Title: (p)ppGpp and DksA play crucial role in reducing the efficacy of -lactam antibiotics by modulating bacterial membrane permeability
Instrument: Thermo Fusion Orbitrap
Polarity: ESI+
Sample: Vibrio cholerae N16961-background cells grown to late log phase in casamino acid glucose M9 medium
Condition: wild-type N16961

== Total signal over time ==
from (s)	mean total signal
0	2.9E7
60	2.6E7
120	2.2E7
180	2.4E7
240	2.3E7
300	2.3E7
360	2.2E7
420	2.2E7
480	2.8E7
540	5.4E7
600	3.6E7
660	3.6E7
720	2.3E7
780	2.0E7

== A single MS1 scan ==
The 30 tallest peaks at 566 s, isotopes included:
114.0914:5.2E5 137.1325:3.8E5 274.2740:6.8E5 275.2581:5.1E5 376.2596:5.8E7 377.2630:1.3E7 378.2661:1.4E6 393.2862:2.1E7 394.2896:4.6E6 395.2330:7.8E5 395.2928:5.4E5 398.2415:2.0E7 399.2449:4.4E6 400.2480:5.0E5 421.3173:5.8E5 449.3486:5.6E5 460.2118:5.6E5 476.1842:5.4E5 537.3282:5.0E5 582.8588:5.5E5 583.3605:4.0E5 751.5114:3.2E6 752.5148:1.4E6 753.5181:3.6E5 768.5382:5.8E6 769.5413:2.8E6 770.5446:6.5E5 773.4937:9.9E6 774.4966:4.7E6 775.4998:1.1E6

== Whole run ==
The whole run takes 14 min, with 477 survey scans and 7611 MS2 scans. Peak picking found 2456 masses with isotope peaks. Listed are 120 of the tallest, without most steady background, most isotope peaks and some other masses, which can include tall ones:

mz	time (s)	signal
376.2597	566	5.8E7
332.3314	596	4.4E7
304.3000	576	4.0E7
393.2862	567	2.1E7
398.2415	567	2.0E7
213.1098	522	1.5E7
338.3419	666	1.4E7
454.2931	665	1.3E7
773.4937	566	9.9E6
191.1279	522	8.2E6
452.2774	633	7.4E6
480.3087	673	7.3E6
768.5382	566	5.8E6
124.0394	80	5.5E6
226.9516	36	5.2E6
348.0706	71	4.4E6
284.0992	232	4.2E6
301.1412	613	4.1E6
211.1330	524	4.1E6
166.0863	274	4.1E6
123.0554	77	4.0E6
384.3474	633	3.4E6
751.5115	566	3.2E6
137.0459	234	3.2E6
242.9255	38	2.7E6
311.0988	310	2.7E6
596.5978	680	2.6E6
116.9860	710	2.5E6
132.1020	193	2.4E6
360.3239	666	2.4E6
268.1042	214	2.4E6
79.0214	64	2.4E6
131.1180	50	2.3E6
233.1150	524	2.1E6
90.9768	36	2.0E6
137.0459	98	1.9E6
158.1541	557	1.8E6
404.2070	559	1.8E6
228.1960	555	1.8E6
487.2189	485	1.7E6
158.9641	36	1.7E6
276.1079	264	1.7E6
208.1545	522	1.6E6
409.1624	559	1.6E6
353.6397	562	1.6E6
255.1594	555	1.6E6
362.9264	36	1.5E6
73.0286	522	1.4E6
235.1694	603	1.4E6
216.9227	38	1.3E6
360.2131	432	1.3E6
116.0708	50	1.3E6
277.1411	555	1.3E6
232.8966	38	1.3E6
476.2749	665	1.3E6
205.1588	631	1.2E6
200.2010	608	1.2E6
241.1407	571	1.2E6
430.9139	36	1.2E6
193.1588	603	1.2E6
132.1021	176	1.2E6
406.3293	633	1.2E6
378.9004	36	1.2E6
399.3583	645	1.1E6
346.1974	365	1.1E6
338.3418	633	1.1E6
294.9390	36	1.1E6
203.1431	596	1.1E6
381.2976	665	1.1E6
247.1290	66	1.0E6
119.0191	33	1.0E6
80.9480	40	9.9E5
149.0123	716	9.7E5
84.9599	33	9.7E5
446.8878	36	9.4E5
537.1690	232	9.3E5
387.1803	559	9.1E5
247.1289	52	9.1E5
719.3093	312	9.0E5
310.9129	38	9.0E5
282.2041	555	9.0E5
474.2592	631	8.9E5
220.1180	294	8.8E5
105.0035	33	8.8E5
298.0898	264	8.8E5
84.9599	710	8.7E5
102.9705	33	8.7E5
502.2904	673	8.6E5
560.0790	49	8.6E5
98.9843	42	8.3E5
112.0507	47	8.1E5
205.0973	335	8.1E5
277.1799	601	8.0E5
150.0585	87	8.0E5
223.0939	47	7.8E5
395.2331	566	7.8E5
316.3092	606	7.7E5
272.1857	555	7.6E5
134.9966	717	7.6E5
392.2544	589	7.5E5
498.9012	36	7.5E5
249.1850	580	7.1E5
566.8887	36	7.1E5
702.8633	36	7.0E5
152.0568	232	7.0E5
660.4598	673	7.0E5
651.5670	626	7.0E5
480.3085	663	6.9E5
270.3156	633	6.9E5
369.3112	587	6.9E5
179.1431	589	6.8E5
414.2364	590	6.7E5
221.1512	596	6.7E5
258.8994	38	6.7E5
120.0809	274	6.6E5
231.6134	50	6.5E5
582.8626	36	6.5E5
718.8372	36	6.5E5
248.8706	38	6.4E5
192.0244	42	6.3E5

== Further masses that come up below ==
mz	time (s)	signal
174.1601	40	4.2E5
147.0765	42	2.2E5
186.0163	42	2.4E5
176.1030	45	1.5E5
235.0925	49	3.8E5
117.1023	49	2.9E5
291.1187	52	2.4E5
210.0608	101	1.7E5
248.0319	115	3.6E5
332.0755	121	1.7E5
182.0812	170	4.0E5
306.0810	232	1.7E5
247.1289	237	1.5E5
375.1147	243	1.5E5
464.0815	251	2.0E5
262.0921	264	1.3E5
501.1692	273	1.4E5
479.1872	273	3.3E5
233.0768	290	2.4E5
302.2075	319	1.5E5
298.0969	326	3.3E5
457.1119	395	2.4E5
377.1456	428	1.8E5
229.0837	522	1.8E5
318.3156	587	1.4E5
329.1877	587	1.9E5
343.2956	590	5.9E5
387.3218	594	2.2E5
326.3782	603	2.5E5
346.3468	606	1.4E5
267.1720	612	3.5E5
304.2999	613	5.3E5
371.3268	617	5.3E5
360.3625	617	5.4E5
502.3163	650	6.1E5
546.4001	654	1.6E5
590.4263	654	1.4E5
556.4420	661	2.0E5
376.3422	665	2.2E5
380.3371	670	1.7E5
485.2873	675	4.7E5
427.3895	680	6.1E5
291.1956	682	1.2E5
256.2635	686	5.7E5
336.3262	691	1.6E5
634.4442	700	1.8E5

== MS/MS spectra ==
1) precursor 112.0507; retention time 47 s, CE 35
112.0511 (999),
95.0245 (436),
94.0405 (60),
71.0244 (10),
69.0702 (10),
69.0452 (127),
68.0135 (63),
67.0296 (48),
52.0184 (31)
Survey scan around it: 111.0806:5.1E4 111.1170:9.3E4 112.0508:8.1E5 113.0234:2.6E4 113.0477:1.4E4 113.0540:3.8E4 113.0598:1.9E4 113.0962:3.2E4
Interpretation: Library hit: Cytosine; C4H5N3O; [M+H]+; N=c1ccnc(O)[nH]1. Class: Organoheterocyclic compounds / Diazines.
Peak formulas, by exact mass:
m/z 52.0184 C3H2N+ loss of CH4N2O
m/z 67.0296 C3H3N2+ loss of CH3NO
m/z 68.0135 C3H2NO+ loss of CH4N2
m/z 69.0452 C3H5N2+ loss of HNCO
m/z 71.0244 C2H3N2O+ loss of C2H3N
m/z 94.0405 C4H4N3+ loss of H2O
m/z 95.0245 C4H3N2O+ loss of NH3
m/z 112.0511 precursor

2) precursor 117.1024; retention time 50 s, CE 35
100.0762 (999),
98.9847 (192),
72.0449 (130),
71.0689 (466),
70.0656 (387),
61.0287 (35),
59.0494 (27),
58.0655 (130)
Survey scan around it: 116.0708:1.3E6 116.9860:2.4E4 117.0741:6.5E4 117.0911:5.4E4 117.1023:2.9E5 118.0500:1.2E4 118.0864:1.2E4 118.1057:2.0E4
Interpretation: [M+H]+ of C5H12N2O; best candidate, uncertain: N-monoacetylalkane-alpha,omega-diamine, CC(=O)NCCCN. Class: Carboxylic acids and derivatives.
Chance of each structure for C5H12N2O [M+H]+:
N-monoacetylalkane-alpha,omega-diamine, CC(=O)NCCCN 0.68
not listed 0.32
Peak formulas, by exact mass:
m/z 58.0655 C3H8N+ loss of C2H5NO
m/z 70.0656 C4H8N+ loss of CH5NO
m/z 72.0449 C3H6NO+ loss of C2H7N
m/z 100.0762 C5H10NO+ loss of NH3

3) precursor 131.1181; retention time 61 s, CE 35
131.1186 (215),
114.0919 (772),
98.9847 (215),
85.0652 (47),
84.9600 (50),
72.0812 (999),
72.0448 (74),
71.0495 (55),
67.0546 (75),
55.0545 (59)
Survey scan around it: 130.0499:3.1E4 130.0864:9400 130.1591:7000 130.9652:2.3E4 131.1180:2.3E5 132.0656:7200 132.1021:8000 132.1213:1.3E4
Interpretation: [M+H]+ of C6H14N2O. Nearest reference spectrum N-acetylputrescine, CC(=O)NCCCCN; the fit is partial, so an isomer is as likely. Class: Organic acids and derivatives > Carboximidic acids and derivatives.
Peak formulas, by exact mass:
m/z 55.0545 C4H7+ loss of C2H8N2O
m/z 72.0448 C3H6NO+ loss of C3H9N
m/z 72.0812 C4H10N+ loss of C2H5NO
m/z 114.0919 C6H12NO+ loss of NH3
m/z 131.1186 precursor

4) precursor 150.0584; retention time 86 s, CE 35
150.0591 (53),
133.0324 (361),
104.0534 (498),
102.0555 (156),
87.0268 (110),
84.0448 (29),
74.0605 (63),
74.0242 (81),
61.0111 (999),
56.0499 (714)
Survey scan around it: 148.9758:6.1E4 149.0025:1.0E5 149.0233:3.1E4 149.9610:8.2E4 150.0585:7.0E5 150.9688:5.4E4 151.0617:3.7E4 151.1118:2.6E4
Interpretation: Neutral formula C5H11NO2S ([M+H]+); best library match Methionine, SMILES CSCCC(N)C(=O)O. Compound class: Organic acids and derivatives / Carboxylic acids and derivatives.
Peak formulas, by exact mass:
m/z 56.0499 C3H6N+ loss of C2H6O2S
m/z 61.0111 C2H5S+ loss of C3H7NO2
m/z 74.0242 C2H4NO2+ loss of C3H8S
m/z 74.0605 C3H8NO+ loss of C2H4OS
m/z 84.0448 C4H6NO+
m/z 87.0268 C4H7S+ loss of CH5NO2
m/z 102.0555 C4H8NO2+ loss of CH4S
m/z 104.0534 C4H10NS+ loss of CH2O2
m/z 133.0324 C5H9O2S+ loss of NH3
m/z 150.0591 precursor

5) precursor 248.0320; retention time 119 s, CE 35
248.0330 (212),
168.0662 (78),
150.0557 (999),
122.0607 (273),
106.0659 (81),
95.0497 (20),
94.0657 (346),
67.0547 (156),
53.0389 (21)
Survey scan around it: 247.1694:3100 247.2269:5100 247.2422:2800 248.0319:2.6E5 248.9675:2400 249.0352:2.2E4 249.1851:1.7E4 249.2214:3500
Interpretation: Pyridoxal 5'-phosphate, C8H10NO6P, [M+H]+, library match (level 2). SMILES Cc1ncc(COP(=O)(O)O)c(C=O)c1O. Compound class: Pyridines and derivatives.
Peak formulas, by exact mass:
m/z 53.0389 C4H5+
m/z 67.0547 C5H7+
m/z 94.0657 C6H8N+
m/z 95.0497 C6H7O+
m/z 106.0659 C7H8N+
m/z 122.0607 C7H8NO+
m/z 150.0557 C8H8NO2+ loss of H3PO4
m/z 168.0662 C8H10NO3+ loss of HPO3
m/z 248.0330 precursor

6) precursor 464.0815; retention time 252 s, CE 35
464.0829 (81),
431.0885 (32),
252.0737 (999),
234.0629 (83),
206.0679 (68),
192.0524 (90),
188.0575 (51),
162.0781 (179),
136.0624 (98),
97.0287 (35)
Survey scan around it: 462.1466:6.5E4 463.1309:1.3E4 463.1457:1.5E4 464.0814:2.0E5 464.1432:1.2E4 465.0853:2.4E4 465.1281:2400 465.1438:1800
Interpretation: [M+H]+, C14H18N5O11P, O=C(O)CC(Nc1ncnc2c1ncn2C1OC(COP(=O)(O)O)C(O)C1O)C(=O)O, 2-[[9-[(2S,3S,4R,5R)-3,4-dihydroxy-5-(phosphonooxymethyl)oxolan-2-yl]purin-6-yl]amino]butanedioic acid [level 2]. Belongs to Nucleosides, nucleotides, and analogues / Purine nucleotides.
Peak formulas, by exact mass:
m/z 97.0287 C5H5O2+
m/z 136.0624 C5H6N5+ protonated adenine
m/z 162.0781 C7H8N5+
m/z 188.0575 C8H6N5O+
m/z 192.0524 C7H6N5O2+
m/z 252.0737 C9H10N5O4+
m/z 464.0829 precursor

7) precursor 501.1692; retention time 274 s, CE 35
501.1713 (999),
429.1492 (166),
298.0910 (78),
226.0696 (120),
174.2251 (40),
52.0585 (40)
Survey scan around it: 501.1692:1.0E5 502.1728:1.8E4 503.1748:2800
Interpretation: [M+Na]+ of C19H30N2O12; best candidate, uncertain: (NAG)(anNAM)-None, CC(=O)NC1C(OC2C3COC(O3)C(NC(C)=O)C2OC(C)C(=O)O)OC(CO)C(O)C1O.
Chance of each structure for C19H30N2O12 [M+Na]+:
(NAG)(anNAM)-None, CC(=O)NC1C(OC2C3COC(O3)C(NC(C)=O)C2OC(C)C(=O)O)OC(CO)C(O)C1O 0.56
not listed 0.44
Peak formulas, by exact mass:
m/z 226.0696 C8H13NNaO5+
m/z 298.0910 C11H17NNaO7+
m/z 429.1492 C16H26N2NaO10+ loss of C3H4O2
m/z 501.1713 precursor

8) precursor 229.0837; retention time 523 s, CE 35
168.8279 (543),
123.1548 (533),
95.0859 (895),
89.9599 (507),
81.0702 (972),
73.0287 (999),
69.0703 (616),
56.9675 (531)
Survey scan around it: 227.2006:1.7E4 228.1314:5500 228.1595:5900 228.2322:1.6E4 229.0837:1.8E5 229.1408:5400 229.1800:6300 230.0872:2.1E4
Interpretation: [M+K]+ of C9H18O4; best candidate, uncertain: 2-(2-butoxyethoxy)ethyl formate, CCCCOCCOCCOC=O. Class: Carboxylic acids and derivatives. This ion alone may not settle the call.
Peak formulas, by exact mass:
m/z 69.0703 C5H9+
m/z 73.0287 C3H5O2+
m/z 81.0702 C6H9+
m/z 95.0859 C7H11+

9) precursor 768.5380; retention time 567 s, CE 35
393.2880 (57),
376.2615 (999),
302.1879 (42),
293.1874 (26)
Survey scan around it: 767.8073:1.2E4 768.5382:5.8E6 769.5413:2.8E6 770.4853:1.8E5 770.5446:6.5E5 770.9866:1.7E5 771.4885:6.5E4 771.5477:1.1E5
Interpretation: [2M+NH4]+ of C21H33N3O3; best candidate, uncertain: CC(C)(C)C(=O)Nc1cc(NC(=O)C(C)(C)C)cc(NC(=O)C(C)(C)C)c1. Class: Benzene and substituted derivatives. This ion alone may not settle the call.
Peak formulas, by exact mass:
m/z 302.1879 C17H24N3O2+
m/z 376.2615 C21H34N3O3+
m/z 393.2880 C21H37N4O3+

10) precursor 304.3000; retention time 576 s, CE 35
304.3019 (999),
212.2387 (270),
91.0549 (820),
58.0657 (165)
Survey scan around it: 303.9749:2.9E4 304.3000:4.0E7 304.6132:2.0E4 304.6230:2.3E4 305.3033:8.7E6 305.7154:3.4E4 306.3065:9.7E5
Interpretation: Benzododecinium, CCCCCCCCCCCC[N+](C)(C)Cc1ccccc1 or a close isomer (C21H38N, [M]+). Class: Benzene and substituted derivatives.
Peak formulas, by exact mass:
m/z 58.0657 C3H8N+
m/z 91.0549 C7H7+
m/z 212.2387 C14H30N+ loss of C7H8
m/z 304.3019 precursor

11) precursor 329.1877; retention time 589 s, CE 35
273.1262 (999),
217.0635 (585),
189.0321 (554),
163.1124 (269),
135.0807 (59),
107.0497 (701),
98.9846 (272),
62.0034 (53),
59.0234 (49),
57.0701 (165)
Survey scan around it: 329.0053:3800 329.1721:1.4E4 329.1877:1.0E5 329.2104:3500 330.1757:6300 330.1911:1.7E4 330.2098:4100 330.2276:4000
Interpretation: [M+H]+ of C17H29O4P; best candidate, uncertain: CCOP(=O)(O)Cc1cc(C(C)(C)C)c(O)c(C(C)(C)C)c1. Class: Benzene and substituted derivatives.
Chance of each structure for C17H29O4P [M+H]+:
CCOP(=O)(O)Cc1cc(C(C)(C)C)c(O)c(C(C)(C)C)c1 0.55
2,6-ditert-butyl-4-(dimethoxyphosphorylmethyl)phenol, COP(=O)(Cc1cc(C(C)(C)C)c(O)c(C(C)(C)C)c1)OC 0.04
not listed 0.41
Peak formulas, by exact mass:
m/z 57.0701 C4H9+
m/z 98.9846 H4O4P+
m/z 107.0497 C7H7O+
m/z 135.0807 C9H11O+
m/z 163.1124 C11H15O+
m/z 189.0321 C7H10O4P+
m/z 217.0635 C9H14O4P+
m/z 273.1262 C13H22O4P+ loss of C4H8

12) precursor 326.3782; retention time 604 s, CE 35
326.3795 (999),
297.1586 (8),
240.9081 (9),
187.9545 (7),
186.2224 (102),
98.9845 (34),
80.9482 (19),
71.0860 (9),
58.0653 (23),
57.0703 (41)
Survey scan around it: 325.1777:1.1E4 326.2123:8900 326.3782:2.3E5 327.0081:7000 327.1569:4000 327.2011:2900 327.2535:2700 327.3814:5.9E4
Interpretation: Didecyl-dimethylammonium, CCCCCCCCCC[N+](C)(C)CCCCCCCCCC or a close isomer (C22H48N, [M]+). Class: Organonitrogen compounds.
Peak formulas, by exact mass:
m/z 57.0703 C4H9+
m/z 58.0653 C3H8N+
m/z 71.0860 C5H11+
m/z 186.2224 C12H28N+
m/z 326.3795 precursor

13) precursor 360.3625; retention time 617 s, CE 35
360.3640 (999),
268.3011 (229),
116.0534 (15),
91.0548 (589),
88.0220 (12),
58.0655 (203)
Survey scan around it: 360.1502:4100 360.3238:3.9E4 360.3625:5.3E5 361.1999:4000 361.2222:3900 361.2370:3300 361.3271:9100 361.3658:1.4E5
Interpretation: Cetalkonium, CCCCCCCCCCCCCCCC[N+](C)(C)Cc1ccccc1 or a close isomer (C25H46N, [M]+). Class: Benzene and substituted derivatives.
Peak formulas, by exact mass:
m/z 58.0655 C3H8N+
m/z 91.0548 C7H7+
m/z 268.3011 C18H38N+ loss of C7H8
m/z 360.3640 precursor

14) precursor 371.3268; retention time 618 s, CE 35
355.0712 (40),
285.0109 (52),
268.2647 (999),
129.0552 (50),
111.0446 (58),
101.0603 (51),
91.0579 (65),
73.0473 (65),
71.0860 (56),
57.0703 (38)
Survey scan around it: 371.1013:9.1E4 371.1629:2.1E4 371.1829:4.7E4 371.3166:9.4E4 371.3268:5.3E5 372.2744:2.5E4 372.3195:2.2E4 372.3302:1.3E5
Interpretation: Formula C21H43N2O3, ion [M]+. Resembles Myristamidopropyl betaine (CCCCCCCCCCCCCC(=O)NCCC[N+](C)(C)CC(=O)O) but not peak for peak; possibly an isomer. The spectrum does not place double bonds or branches.
Peak formulas, by exact mass:
m/z 57.0703 C4H9+
m/z 71.0860 C5H11+
m/z 268.2647 C17H34NO+

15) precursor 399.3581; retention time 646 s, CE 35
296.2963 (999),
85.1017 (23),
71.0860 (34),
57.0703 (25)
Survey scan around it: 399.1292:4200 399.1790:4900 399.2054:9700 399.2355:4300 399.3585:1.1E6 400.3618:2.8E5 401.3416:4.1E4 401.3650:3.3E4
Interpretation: Likely pendecamaine, CCCCCCCCCCCCCCCC(=O)NCCC[N+](C)(C)CC(=O)[O-] or a close isomer (C23H46N2O3, [M+H]+). Class: Carboxylic acids and derivatives.
Peak formulas, by exact mass:
m/z 296.2963 C19H38NO+

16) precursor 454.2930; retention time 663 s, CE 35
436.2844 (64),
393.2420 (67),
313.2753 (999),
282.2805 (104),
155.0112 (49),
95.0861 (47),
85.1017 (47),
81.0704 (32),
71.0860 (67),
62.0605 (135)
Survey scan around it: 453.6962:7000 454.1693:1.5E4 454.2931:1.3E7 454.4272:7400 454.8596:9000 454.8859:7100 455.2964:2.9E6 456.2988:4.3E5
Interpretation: Lipid: LPE 16:0 (C21H44NO7P, [M+H]+).
Peak formulas, by exact mass:
m/z 62.0605 C2H8NO+
m/z 71.0860 C5H11+
m/z 85.1017 C6H13+
m/z 95.0861 C7H11+
m/z 155.0112 C3H8O5P+
m/z 282.2805 C18H36NO+
m/z 313.2753 C19H37O3+
m/z 393.2420 C19H38O6P+ loss of C2H7NO
m/z 436.2844 C21H43NO6P+ loss of H2O

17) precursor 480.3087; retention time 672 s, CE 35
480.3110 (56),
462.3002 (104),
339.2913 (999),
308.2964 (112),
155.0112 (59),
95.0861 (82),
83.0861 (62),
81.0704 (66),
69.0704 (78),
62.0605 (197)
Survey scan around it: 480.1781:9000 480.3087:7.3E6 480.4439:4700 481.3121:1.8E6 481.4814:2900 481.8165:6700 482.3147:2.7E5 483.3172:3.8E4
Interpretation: Fragments are those of a lysophosphatidylethanolamine. Mass fits LPE 18:1, C23H46NO7P, as [M+H]+.
Peak formulas, by exact mass:
m/z 62.0605 C2H8NO+
m/z 69.0704 C5H9+
m/z 81.0704 C6H9+
m/z 83.0861 C6H11+
m/z 95.0861 C7H11+
m/z 155.0112 C3H8O5P+
m/z 308.2964 C20H38NO+
m/z 339.2913 C21H39O3+
m/z 462.3002 C23H45NO6P+ loss of H2O
m/z 480.3110 precursor

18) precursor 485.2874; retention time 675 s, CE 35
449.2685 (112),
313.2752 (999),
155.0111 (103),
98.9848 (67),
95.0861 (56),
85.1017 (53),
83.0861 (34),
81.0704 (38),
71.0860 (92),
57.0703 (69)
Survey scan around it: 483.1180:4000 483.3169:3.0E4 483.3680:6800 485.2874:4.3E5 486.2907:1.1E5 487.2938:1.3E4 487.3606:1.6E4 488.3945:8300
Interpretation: [M+H]+ of C22H45O9P. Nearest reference: LPG 16:0; the fit is partial. (lysophosphatidylglycerol).
Peak formulas, by exact mass:
m/z 155.0111 C3H8O5P+
m/z 313.2752 C19H37O3+
m/z 449.2685 C22H42O7P+ loss of 2 H2O

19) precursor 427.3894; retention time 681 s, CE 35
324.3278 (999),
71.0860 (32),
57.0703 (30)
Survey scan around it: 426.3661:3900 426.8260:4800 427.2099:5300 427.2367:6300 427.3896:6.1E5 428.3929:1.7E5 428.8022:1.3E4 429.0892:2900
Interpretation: Tentatively carboxymethyl-dimethyl-[3-(octadecanoylamino)propyl]azanium, CCCCCCCCCCCCCCCCCC(=O)NCCC[N+](C)(C)CC(=O)[O-] or a related isomer (C25H50N2O3, [M+H]+). Class: Carboxylic acids and derivatives.
Peak formulas, by exact mass:
m/z 324.3278 C21H42NO+

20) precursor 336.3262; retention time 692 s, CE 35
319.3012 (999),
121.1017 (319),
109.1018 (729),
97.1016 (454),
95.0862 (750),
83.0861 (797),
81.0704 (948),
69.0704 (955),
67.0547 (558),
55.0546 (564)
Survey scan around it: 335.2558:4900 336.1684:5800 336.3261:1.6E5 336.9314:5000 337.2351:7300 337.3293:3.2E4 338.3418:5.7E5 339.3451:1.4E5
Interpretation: A weak lead: FA 22:2 amide, C22H41NO, [M+H]+.
Peak formulas, by exact mass:
m/z 55.0546 C4H7+
m/z 67.0547 C5H7+
m/z 69.0704 C5H9+
m/z 81.0704 C6H9+
m/z 83.0861 C6H11+
m/z 95.0862 C7H11+
m/z 97.1016 C7H13+
m/z 109.1018 C8H13+
m/z 121.1017 C9H13+
m/z 319.3012 C22H39O+ loss of NH3

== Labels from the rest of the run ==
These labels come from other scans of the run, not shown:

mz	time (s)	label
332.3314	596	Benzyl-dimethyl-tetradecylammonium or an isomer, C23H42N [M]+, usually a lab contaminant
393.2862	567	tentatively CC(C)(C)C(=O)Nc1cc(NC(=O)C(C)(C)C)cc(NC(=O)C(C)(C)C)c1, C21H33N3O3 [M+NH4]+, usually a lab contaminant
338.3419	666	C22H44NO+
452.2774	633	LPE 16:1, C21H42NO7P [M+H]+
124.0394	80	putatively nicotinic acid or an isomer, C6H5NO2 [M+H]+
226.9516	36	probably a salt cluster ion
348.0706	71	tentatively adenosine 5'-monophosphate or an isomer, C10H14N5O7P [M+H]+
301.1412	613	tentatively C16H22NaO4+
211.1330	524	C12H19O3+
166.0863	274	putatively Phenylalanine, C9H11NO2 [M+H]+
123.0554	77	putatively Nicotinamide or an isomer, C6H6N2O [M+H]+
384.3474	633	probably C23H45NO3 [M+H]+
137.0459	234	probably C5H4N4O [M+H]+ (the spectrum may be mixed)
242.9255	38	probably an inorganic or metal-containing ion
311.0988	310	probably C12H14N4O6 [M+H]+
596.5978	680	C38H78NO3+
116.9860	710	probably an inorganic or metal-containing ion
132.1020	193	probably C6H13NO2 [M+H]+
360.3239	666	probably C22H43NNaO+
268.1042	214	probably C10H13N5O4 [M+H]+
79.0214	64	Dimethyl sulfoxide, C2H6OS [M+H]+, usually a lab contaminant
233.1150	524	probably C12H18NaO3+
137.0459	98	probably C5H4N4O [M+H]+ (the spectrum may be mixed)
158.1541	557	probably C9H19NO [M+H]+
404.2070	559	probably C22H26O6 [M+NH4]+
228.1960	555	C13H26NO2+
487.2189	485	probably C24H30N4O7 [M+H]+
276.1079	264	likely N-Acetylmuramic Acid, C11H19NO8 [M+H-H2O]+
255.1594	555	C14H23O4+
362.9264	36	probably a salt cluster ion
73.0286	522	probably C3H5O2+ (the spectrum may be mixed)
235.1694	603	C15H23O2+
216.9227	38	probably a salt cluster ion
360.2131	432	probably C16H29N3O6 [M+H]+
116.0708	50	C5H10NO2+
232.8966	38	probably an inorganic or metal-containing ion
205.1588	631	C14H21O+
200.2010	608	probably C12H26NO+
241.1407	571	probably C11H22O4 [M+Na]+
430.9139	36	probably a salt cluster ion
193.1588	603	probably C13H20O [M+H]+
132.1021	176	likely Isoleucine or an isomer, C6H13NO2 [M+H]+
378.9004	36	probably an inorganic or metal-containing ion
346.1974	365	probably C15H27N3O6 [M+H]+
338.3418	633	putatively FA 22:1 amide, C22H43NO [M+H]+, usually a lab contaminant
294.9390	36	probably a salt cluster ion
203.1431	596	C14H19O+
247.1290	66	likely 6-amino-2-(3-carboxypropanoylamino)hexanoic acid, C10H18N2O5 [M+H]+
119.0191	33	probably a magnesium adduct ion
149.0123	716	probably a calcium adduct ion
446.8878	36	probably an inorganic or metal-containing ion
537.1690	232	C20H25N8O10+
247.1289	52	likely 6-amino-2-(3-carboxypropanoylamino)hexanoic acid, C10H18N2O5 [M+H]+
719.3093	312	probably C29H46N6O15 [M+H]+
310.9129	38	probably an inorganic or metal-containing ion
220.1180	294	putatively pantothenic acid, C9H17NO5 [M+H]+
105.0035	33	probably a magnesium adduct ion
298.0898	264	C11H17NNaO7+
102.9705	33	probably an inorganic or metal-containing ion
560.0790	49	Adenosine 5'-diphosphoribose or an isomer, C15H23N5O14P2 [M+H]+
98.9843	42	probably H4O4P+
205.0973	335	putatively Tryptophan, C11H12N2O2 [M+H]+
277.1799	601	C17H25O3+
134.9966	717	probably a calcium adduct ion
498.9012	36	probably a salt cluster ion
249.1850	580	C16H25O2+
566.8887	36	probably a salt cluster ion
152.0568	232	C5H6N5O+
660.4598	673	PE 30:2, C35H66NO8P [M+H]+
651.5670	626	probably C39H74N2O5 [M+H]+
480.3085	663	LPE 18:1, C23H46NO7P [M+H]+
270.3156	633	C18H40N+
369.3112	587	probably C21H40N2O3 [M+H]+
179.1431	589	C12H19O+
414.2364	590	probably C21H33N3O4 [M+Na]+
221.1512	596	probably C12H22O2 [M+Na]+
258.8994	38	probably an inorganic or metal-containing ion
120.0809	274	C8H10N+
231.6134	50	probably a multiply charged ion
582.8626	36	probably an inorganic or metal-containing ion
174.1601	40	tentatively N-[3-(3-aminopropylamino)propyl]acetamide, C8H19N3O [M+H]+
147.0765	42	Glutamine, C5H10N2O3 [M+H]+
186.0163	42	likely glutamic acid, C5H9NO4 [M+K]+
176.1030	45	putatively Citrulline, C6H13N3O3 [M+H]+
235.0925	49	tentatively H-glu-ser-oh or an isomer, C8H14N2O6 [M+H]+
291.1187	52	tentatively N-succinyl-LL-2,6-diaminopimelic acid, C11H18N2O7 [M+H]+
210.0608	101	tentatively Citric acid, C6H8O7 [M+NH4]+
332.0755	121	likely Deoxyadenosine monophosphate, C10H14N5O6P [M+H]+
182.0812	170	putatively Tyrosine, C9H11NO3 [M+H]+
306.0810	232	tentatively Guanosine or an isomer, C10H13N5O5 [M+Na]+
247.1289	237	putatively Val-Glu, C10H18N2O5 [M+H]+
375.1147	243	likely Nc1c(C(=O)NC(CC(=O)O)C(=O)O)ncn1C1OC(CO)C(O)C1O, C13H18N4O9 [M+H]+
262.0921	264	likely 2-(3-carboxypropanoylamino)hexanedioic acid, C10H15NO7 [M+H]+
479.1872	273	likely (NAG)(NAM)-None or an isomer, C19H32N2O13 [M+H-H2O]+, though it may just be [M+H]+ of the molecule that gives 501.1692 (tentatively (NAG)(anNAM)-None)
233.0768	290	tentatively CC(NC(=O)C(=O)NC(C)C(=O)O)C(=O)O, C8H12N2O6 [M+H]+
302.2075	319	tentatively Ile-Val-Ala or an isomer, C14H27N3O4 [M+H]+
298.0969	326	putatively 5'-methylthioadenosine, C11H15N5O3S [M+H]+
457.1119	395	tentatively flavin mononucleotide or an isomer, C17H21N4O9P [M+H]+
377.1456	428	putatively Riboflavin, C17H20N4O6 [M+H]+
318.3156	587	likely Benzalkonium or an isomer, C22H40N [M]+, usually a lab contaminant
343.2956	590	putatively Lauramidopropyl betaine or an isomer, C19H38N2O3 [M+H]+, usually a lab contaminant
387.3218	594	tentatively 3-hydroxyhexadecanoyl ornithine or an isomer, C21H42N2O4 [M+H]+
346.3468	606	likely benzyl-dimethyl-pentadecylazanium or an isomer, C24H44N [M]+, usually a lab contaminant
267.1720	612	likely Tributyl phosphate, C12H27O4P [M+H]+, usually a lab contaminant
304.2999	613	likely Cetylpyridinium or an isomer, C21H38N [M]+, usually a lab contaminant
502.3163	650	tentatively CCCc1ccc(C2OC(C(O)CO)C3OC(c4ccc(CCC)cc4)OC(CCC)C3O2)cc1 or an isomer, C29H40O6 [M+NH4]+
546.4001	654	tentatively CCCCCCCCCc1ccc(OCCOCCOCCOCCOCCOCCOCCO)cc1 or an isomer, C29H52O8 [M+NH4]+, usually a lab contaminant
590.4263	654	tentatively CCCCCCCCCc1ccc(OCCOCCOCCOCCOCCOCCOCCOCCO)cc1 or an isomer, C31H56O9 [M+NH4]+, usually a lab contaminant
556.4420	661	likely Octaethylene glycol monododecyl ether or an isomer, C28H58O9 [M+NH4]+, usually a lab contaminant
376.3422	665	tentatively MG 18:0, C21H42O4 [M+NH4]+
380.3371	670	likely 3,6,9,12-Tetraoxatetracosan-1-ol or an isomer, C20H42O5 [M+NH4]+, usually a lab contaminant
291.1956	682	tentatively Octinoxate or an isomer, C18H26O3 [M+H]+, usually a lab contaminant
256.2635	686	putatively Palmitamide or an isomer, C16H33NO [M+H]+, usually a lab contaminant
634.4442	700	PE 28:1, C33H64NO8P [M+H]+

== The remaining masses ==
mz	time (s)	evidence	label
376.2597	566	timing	probably [M+H]+ of the molecule that gives 393.2862 (C21H33N3O3), usually a lab contaminant
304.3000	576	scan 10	Benzododecinium or an isomer, C21H38N [M]+, usually a lab contaminant
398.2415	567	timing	probably [M+Na]+ of the molecule that gives 393.2862 (C21H33N3O3), usually a lab contaminant
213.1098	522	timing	probably [M+Na]+ of the molecule that gives 229.0837 (tentatively 2-(2-butoxyethoxy)ethyl formate)
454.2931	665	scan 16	LPE 16:0, C21H44NO7P [M+H]+
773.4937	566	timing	probably [2M+Na]+ of the molecule that gives 393.2862 (C21H33N3O3), usually a lab contaminant
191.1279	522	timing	probably [M+H]+ of the molecule that gives 229.0837 (tentatively 2-(2-butoxyethoxy)ethyl formate)
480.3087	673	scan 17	LPE 18:1, C23H46NO7P [M+H]+
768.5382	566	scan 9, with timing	probably [2M+NH4]+ of the molecule that gives 393.2862 (C21H33N3O3), usually a lab contaminant
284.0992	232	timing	probably [M+H]+ of the molecule that gives 306.0810 (tentatively Guanosine or an isomer)
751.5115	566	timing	probably [2M+H]+ of the molecule that gives 393.2862 (C21H33N3O3), usually a lab contaminant
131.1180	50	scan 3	tentatively N-acetylputrescine or an isomer, C6H14N2O [M+H]+
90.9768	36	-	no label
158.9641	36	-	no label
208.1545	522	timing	probably [M+NH4]+ of the molecule that gives 229.0837 (tentatively 2-(2-butoxyethoxy)ethyl formate)
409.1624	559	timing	probably [M+Na]+ of the molecule that gives 404.2070 (C22H26O6)
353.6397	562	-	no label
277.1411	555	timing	probably [M+Na]+ of the molecule that gives 255.1594 (C14H22O4)
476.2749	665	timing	probably [M+Na]+ of the molecule that gives 454.2931 (LPE 16:0)
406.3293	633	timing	probably [M+Na]+ of the molecule that gives 384.3474 (C23H45NO3)
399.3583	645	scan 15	likely pendecamaine or an isomer, C23H46N2O3 [M+H]+, usually a lab contaminant
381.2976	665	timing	probably [M+Na]+ of the molecule that gives 376.3422 (tentatively MG 18:0)
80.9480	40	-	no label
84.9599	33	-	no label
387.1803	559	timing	probably [M+H]+ of the molecule that gives 404.2070 (C22H26O6)
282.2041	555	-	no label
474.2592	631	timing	probably [M+Na]+ of the molecule that gives 452.2774 (LPE 16:1)
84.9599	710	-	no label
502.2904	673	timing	probably [M+Na]+ of the molecule that gives 480.3087 (LPE 18:1)
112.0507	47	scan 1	putatively Cytosine, C4H5N3O [M+H]+
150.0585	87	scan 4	putatively Methionine, C5H11NO2S [M+H]+
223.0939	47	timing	probably [2M+H]+ of the molecule that gives 112.0507 (putatively Cytosine)
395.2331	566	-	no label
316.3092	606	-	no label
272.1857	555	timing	probably [M+NH4]+ of the molecule that gives 255.1594 (C14H22O4)
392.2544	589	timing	probably [M+H]+ of the molecule that gives 414.2364 (C21H33N3O4)
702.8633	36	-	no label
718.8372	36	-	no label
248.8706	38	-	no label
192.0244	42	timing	probably [M+2Na-H]+ of the molecule that gives 186.0163 (likely glutamic acid)
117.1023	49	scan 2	tentatively N-monoacetylalkane-alpha,omega-diamine, C5H12N2O [M+H]+
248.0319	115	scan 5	putatively Pyridoxal 5'-phosphate, C8H10NO6P [M+H]+
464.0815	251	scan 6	putatively 2-[[9-[(2S,3S,4R,5R)-3,4-dihydroxy-5-(phosphonooxymethyl)oxolan-2-yl]purin-6-yl]amino]butanedioic acid, C14H18N5O11P [M+H]+
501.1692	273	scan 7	tentatively (NAG)(anNAM)-None, C19H30N2O12 [M+Na]+
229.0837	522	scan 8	tentatively 2-(2-butoxyethoxy)ethyl formate, C9H18O4 [M+K]+
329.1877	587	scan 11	tentatively CCOP(=O)(O)Cc1cc(C(C)(C)C)c(O)c(C(C)(C)C)c1, C17H29O4P [M+H]+
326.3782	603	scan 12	Didecyl-dimethylammonium or an isomer, C22H48N [M]+, usually a lab contaminant
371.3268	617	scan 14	tentatively Myristamidopropyl betaine or an isomer, C21H43N2O3 [M]+, usually a lab contaminant
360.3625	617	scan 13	Cetalkonium or an isomer, C25H46N [M]+, usually a lab contaminant
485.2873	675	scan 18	tentatively LPG 16:0 or an isomer, C22H45O9P [M+H]+
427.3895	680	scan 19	tentatively carboxymethyl-dimethyl-[3-(octadecanoylamino)propyl]azanium or an isomer, C25H50N2O3 [M+H]+, usually a lab contaminant
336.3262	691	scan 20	tentatively FA 22:2 amide, C22H41NO [M+H]+, usually a lab contaminant

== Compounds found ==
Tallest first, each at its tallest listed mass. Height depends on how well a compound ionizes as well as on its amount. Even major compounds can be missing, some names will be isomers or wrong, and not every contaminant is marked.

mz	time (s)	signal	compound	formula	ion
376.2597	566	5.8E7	tentatively CC(C)(C)C(=O)Nc1cc(NC(=O)C(C)(C)C)cc(NC(=O)C(C)(C)C)c1, usually a lab contaminant	C21H33N3O3	probably [M+H]+
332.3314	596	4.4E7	Benzyl-dimethyl-tetradecylammonium or an isomer, usually a lab contaminant	C23H42N	[M]+
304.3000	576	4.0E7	Benzododecinium or an isomer, usually a lab contaminant	C21H38N	[M]+
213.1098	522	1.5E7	tentatively 2-(2-butoxyethoxy)ethyl formate	C9H18O4	probably [M+Na]+
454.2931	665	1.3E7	LPE 16:0	C21H44NO7P	[M+H]+
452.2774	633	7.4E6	LPE 16:1	C21H42NO7P	[M+H]+
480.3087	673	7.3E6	LPE 18:1	C23H46NO7P	[M+H]+
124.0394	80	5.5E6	putatively nicotinic acid or an isomer	C6H5NO2	[M+H]+
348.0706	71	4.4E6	tentatively adenosine 5'-monophosphate or an isomer	C10H14N5O7P	[M+H]+
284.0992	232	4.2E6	tentatively Guanosine or an isomer	C10H13N5O5	probably [M+H]+
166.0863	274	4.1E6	putatively Phenylalanine	C9H11NO2	[M+H]+
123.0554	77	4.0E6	putatively Nicotinamide or an isomer	C6H6N2O	[M+H]+
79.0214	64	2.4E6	Dimethyl sulfoxide, usually a lab contaminant	C2H6OS	[M+H]+
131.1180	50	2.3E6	tentatively N-acetylputrescine or an isomer	C6H14N2O	[M+H]+
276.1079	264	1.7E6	likely N-Acetylmuramic Acid	C11H19NO8	[M+H-H2O]+
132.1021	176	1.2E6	likely Isoleucine or an isomer	C6H13NO2	[M+H]+
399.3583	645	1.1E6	likely pendecamaine or an isomer, usually a lab contaminant	C23H46N2O3	[M+H]+
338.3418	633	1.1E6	putatively FA 22:1 amide, usually a lab contaminant	C22H43NO	[M+H]+
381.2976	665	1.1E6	tentatively MG 18:0	C21H42O4	probably [M+Na]+
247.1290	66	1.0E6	likely 6-amino-2-(3-carboxypropanoylamino)hexanoic acid	C10H18N2O5	[M+H]+
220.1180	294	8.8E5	putatively pantothenic acid	C9H17NO5	[M+H]+
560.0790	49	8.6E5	Adenosine 5'-diphosphoribose or an isomer	C15H23N5O14P2	[M+H]+
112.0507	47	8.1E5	putatively Cytosine	C4H5N3O	[M+H]+
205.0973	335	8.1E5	putatively Tryptophan	C11H12N2O2	[M+H]+
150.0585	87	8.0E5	putatively Methionine	C5H11NO2S	[M+H]+
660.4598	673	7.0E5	PE 30:2	C35H66NO8P	[M+H]+
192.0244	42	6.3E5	likely glutamic acid	C5H9NO4	probably [M+2Na-H]+
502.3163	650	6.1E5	tentatively CCCc1ccc(C2OC(C(O)CO)C3OC(c4ccc(CCC)cc4)OC(CCC)C3O2)cc1 or an isomer	C29H40O6	[M+NH4]+
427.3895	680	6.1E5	tentatively carboxymethyl-dimethyl-[3-(octadecanoylamino)propyl]azanium or an isomer, usually a lab contaminant	C25H50N2O3	[M+H]+
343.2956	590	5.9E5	putatively Lauramidopropyl betaine or an isomer, usually a lab contaminant	C19H38N2O3	[M+H]+
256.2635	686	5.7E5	putatively Palmitamide or an isomer, usually a lab contaminant	C16H33NO	[M+H]+
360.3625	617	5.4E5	Cetalkonium or an isomer, usually a lab contaminant	C25H46N	[M]+
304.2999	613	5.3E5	likely Cetylpyridinium or an isomer, usually a lab contaminant	C21H38N	[M]+
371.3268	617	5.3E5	tentatively Myristamidopropyl betaine or an isomer, usually a lab contaminant	C21H43N2O3	[M]+
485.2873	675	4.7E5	tentatively LPG 16:0 or an isomer	C22H45O9P	[M+H]+
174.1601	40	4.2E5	tentatively N-[3-(3-aminopropylamino)propyl]acetamide	C8H19N3O	[M+H]+
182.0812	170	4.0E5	putatively Tyrosine	C9H11NO3	[M+H]+
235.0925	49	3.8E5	tentatively H-glu-ser-oh or an isomer	C8H14N2O6	[M+H]+
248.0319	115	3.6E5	putatively Pyridoxal 5'-phosphate	C8H10NO6P	[M+H]+
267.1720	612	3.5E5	likely Tributyl phosphate, usually a lab contaminant	C12H27O4P	[M+H]+
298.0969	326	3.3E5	putatively 5'-methylthioadenosine	C11H15N5O3S	[M+H]+
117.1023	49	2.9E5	tentatively N-monoacetylalkane-alpha,omega-diamine	C5H12N2O	[M+H]+
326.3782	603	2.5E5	Didecyl-dimethylammonium or an isomer, usually a lab contaminant	C22H48N	[M]+
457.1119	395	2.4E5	tentatively flavin mononucleotide or an isomer	C17H21N4O9P	[M+H]+
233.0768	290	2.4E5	tentatively CC(NC(=O)C(=O)NC(C)C(=O)O)C(=O)O	C8H12N2O6	[M+H]+
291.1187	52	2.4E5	tentatively N-succinyl-LL-2,6-diaminopimelic acid	C11H18N2O7	[M+H]+
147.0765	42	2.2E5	Glutamine	C5H10N2O3	[M+H]+
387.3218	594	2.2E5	tentatively 3-hydroxyhexadecanoyl ornithine or an isomer	C21H42N2O4	[M+H]+
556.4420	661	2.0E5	likely Octaethylene glycol monododecyl ether or an isomer, usually a lab contaminant	C28H58O9	[M+NH4]+
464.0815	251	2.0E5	putatively 2-[[9-[(2S,3S,4R,5R)-3,4-dihydroxy-5-(phosphonooxymethyl)oxolan-2-yl]purin-6-yl]amino]butanedioic acid	C14H18N5O11P	[M+H]+
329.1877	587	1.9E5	tentatively CCOP(=O)(O)Cc1cc(C(C)(C)C)c(O)c(C(C)(C)C)c1	C17H29O4P	[M+H]+
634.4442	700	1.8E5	PE 28:1	C33H64NO8P	[M+H]+
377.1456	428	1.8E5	putatively Riboflavin	C17H20N4O6	[M+H]+
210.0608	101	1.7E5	tentatively Citric acid	C6H8O7	[M+NH4]+
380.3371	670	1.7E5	likely 3,6,9,12-Tetraoxatetracosan-1-ol or an isomer, usually a lab contaminant	C20H42O5	[M+NH4]+
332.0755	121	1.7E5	likely Deoxyadenosine monophosphate	C10H14N5O6P	[M+H]+
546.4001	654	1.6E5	tentatively CCCCCCCCCc1ccc(OCCOCCOCCOCCOCCOCCOCCO)cc1 or an isomer, usually a lab contaminant	C29H52O8	[M+NH4]+
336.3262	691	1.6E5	tentatively FA 22:2 amide, usually a lab contaminant	C22H41NO	[M+H]+
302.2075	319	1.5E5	tentatively Ile-Val-Ala or an isomer	C14H27N3O4	[M+H]+
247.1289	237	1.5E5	putatively Val-Glu	C10H18N2O5	[M+H]+
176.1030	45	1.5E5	putatively Citrulline	C6H13N3O3	[M+H]+
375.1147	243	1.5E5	likely Nc1c(C(=O)NC(CC(=O)O)C(=O)O)ncn1C1OC(CO)C(O)C1O	C13H18N4O9	[M+H]+
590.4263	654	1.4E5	tentatively CCCCCCCCCc1ccc(OCCOCCOCCOCCOCCOCCOCCOCCO)cc1 or an isomer, usually a lab contaminant	C31H56O9	[M+NH4]+
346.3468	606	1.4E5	likely benzyl-dimethyl-pentadecylazanium or an isomer, usually a lab contaminant	C24H44N	[M]+
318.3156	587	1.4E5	likely Benzalkonium or an isomer, usually a lab contaminant	C22H40N	[M]+
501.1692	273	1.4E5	tentatively (NAG)(anNAM)-None	C19H30N2O12	[M+Na]+
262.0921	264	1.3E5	likely 2-(3-carboxypropanoylamino)hexanedioic acid	C10H15NO7	[M+H]+
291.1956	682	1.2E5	tentatively Octinoxate or an isomer, usually a lab contaminant	C18H26O3	[M+H]+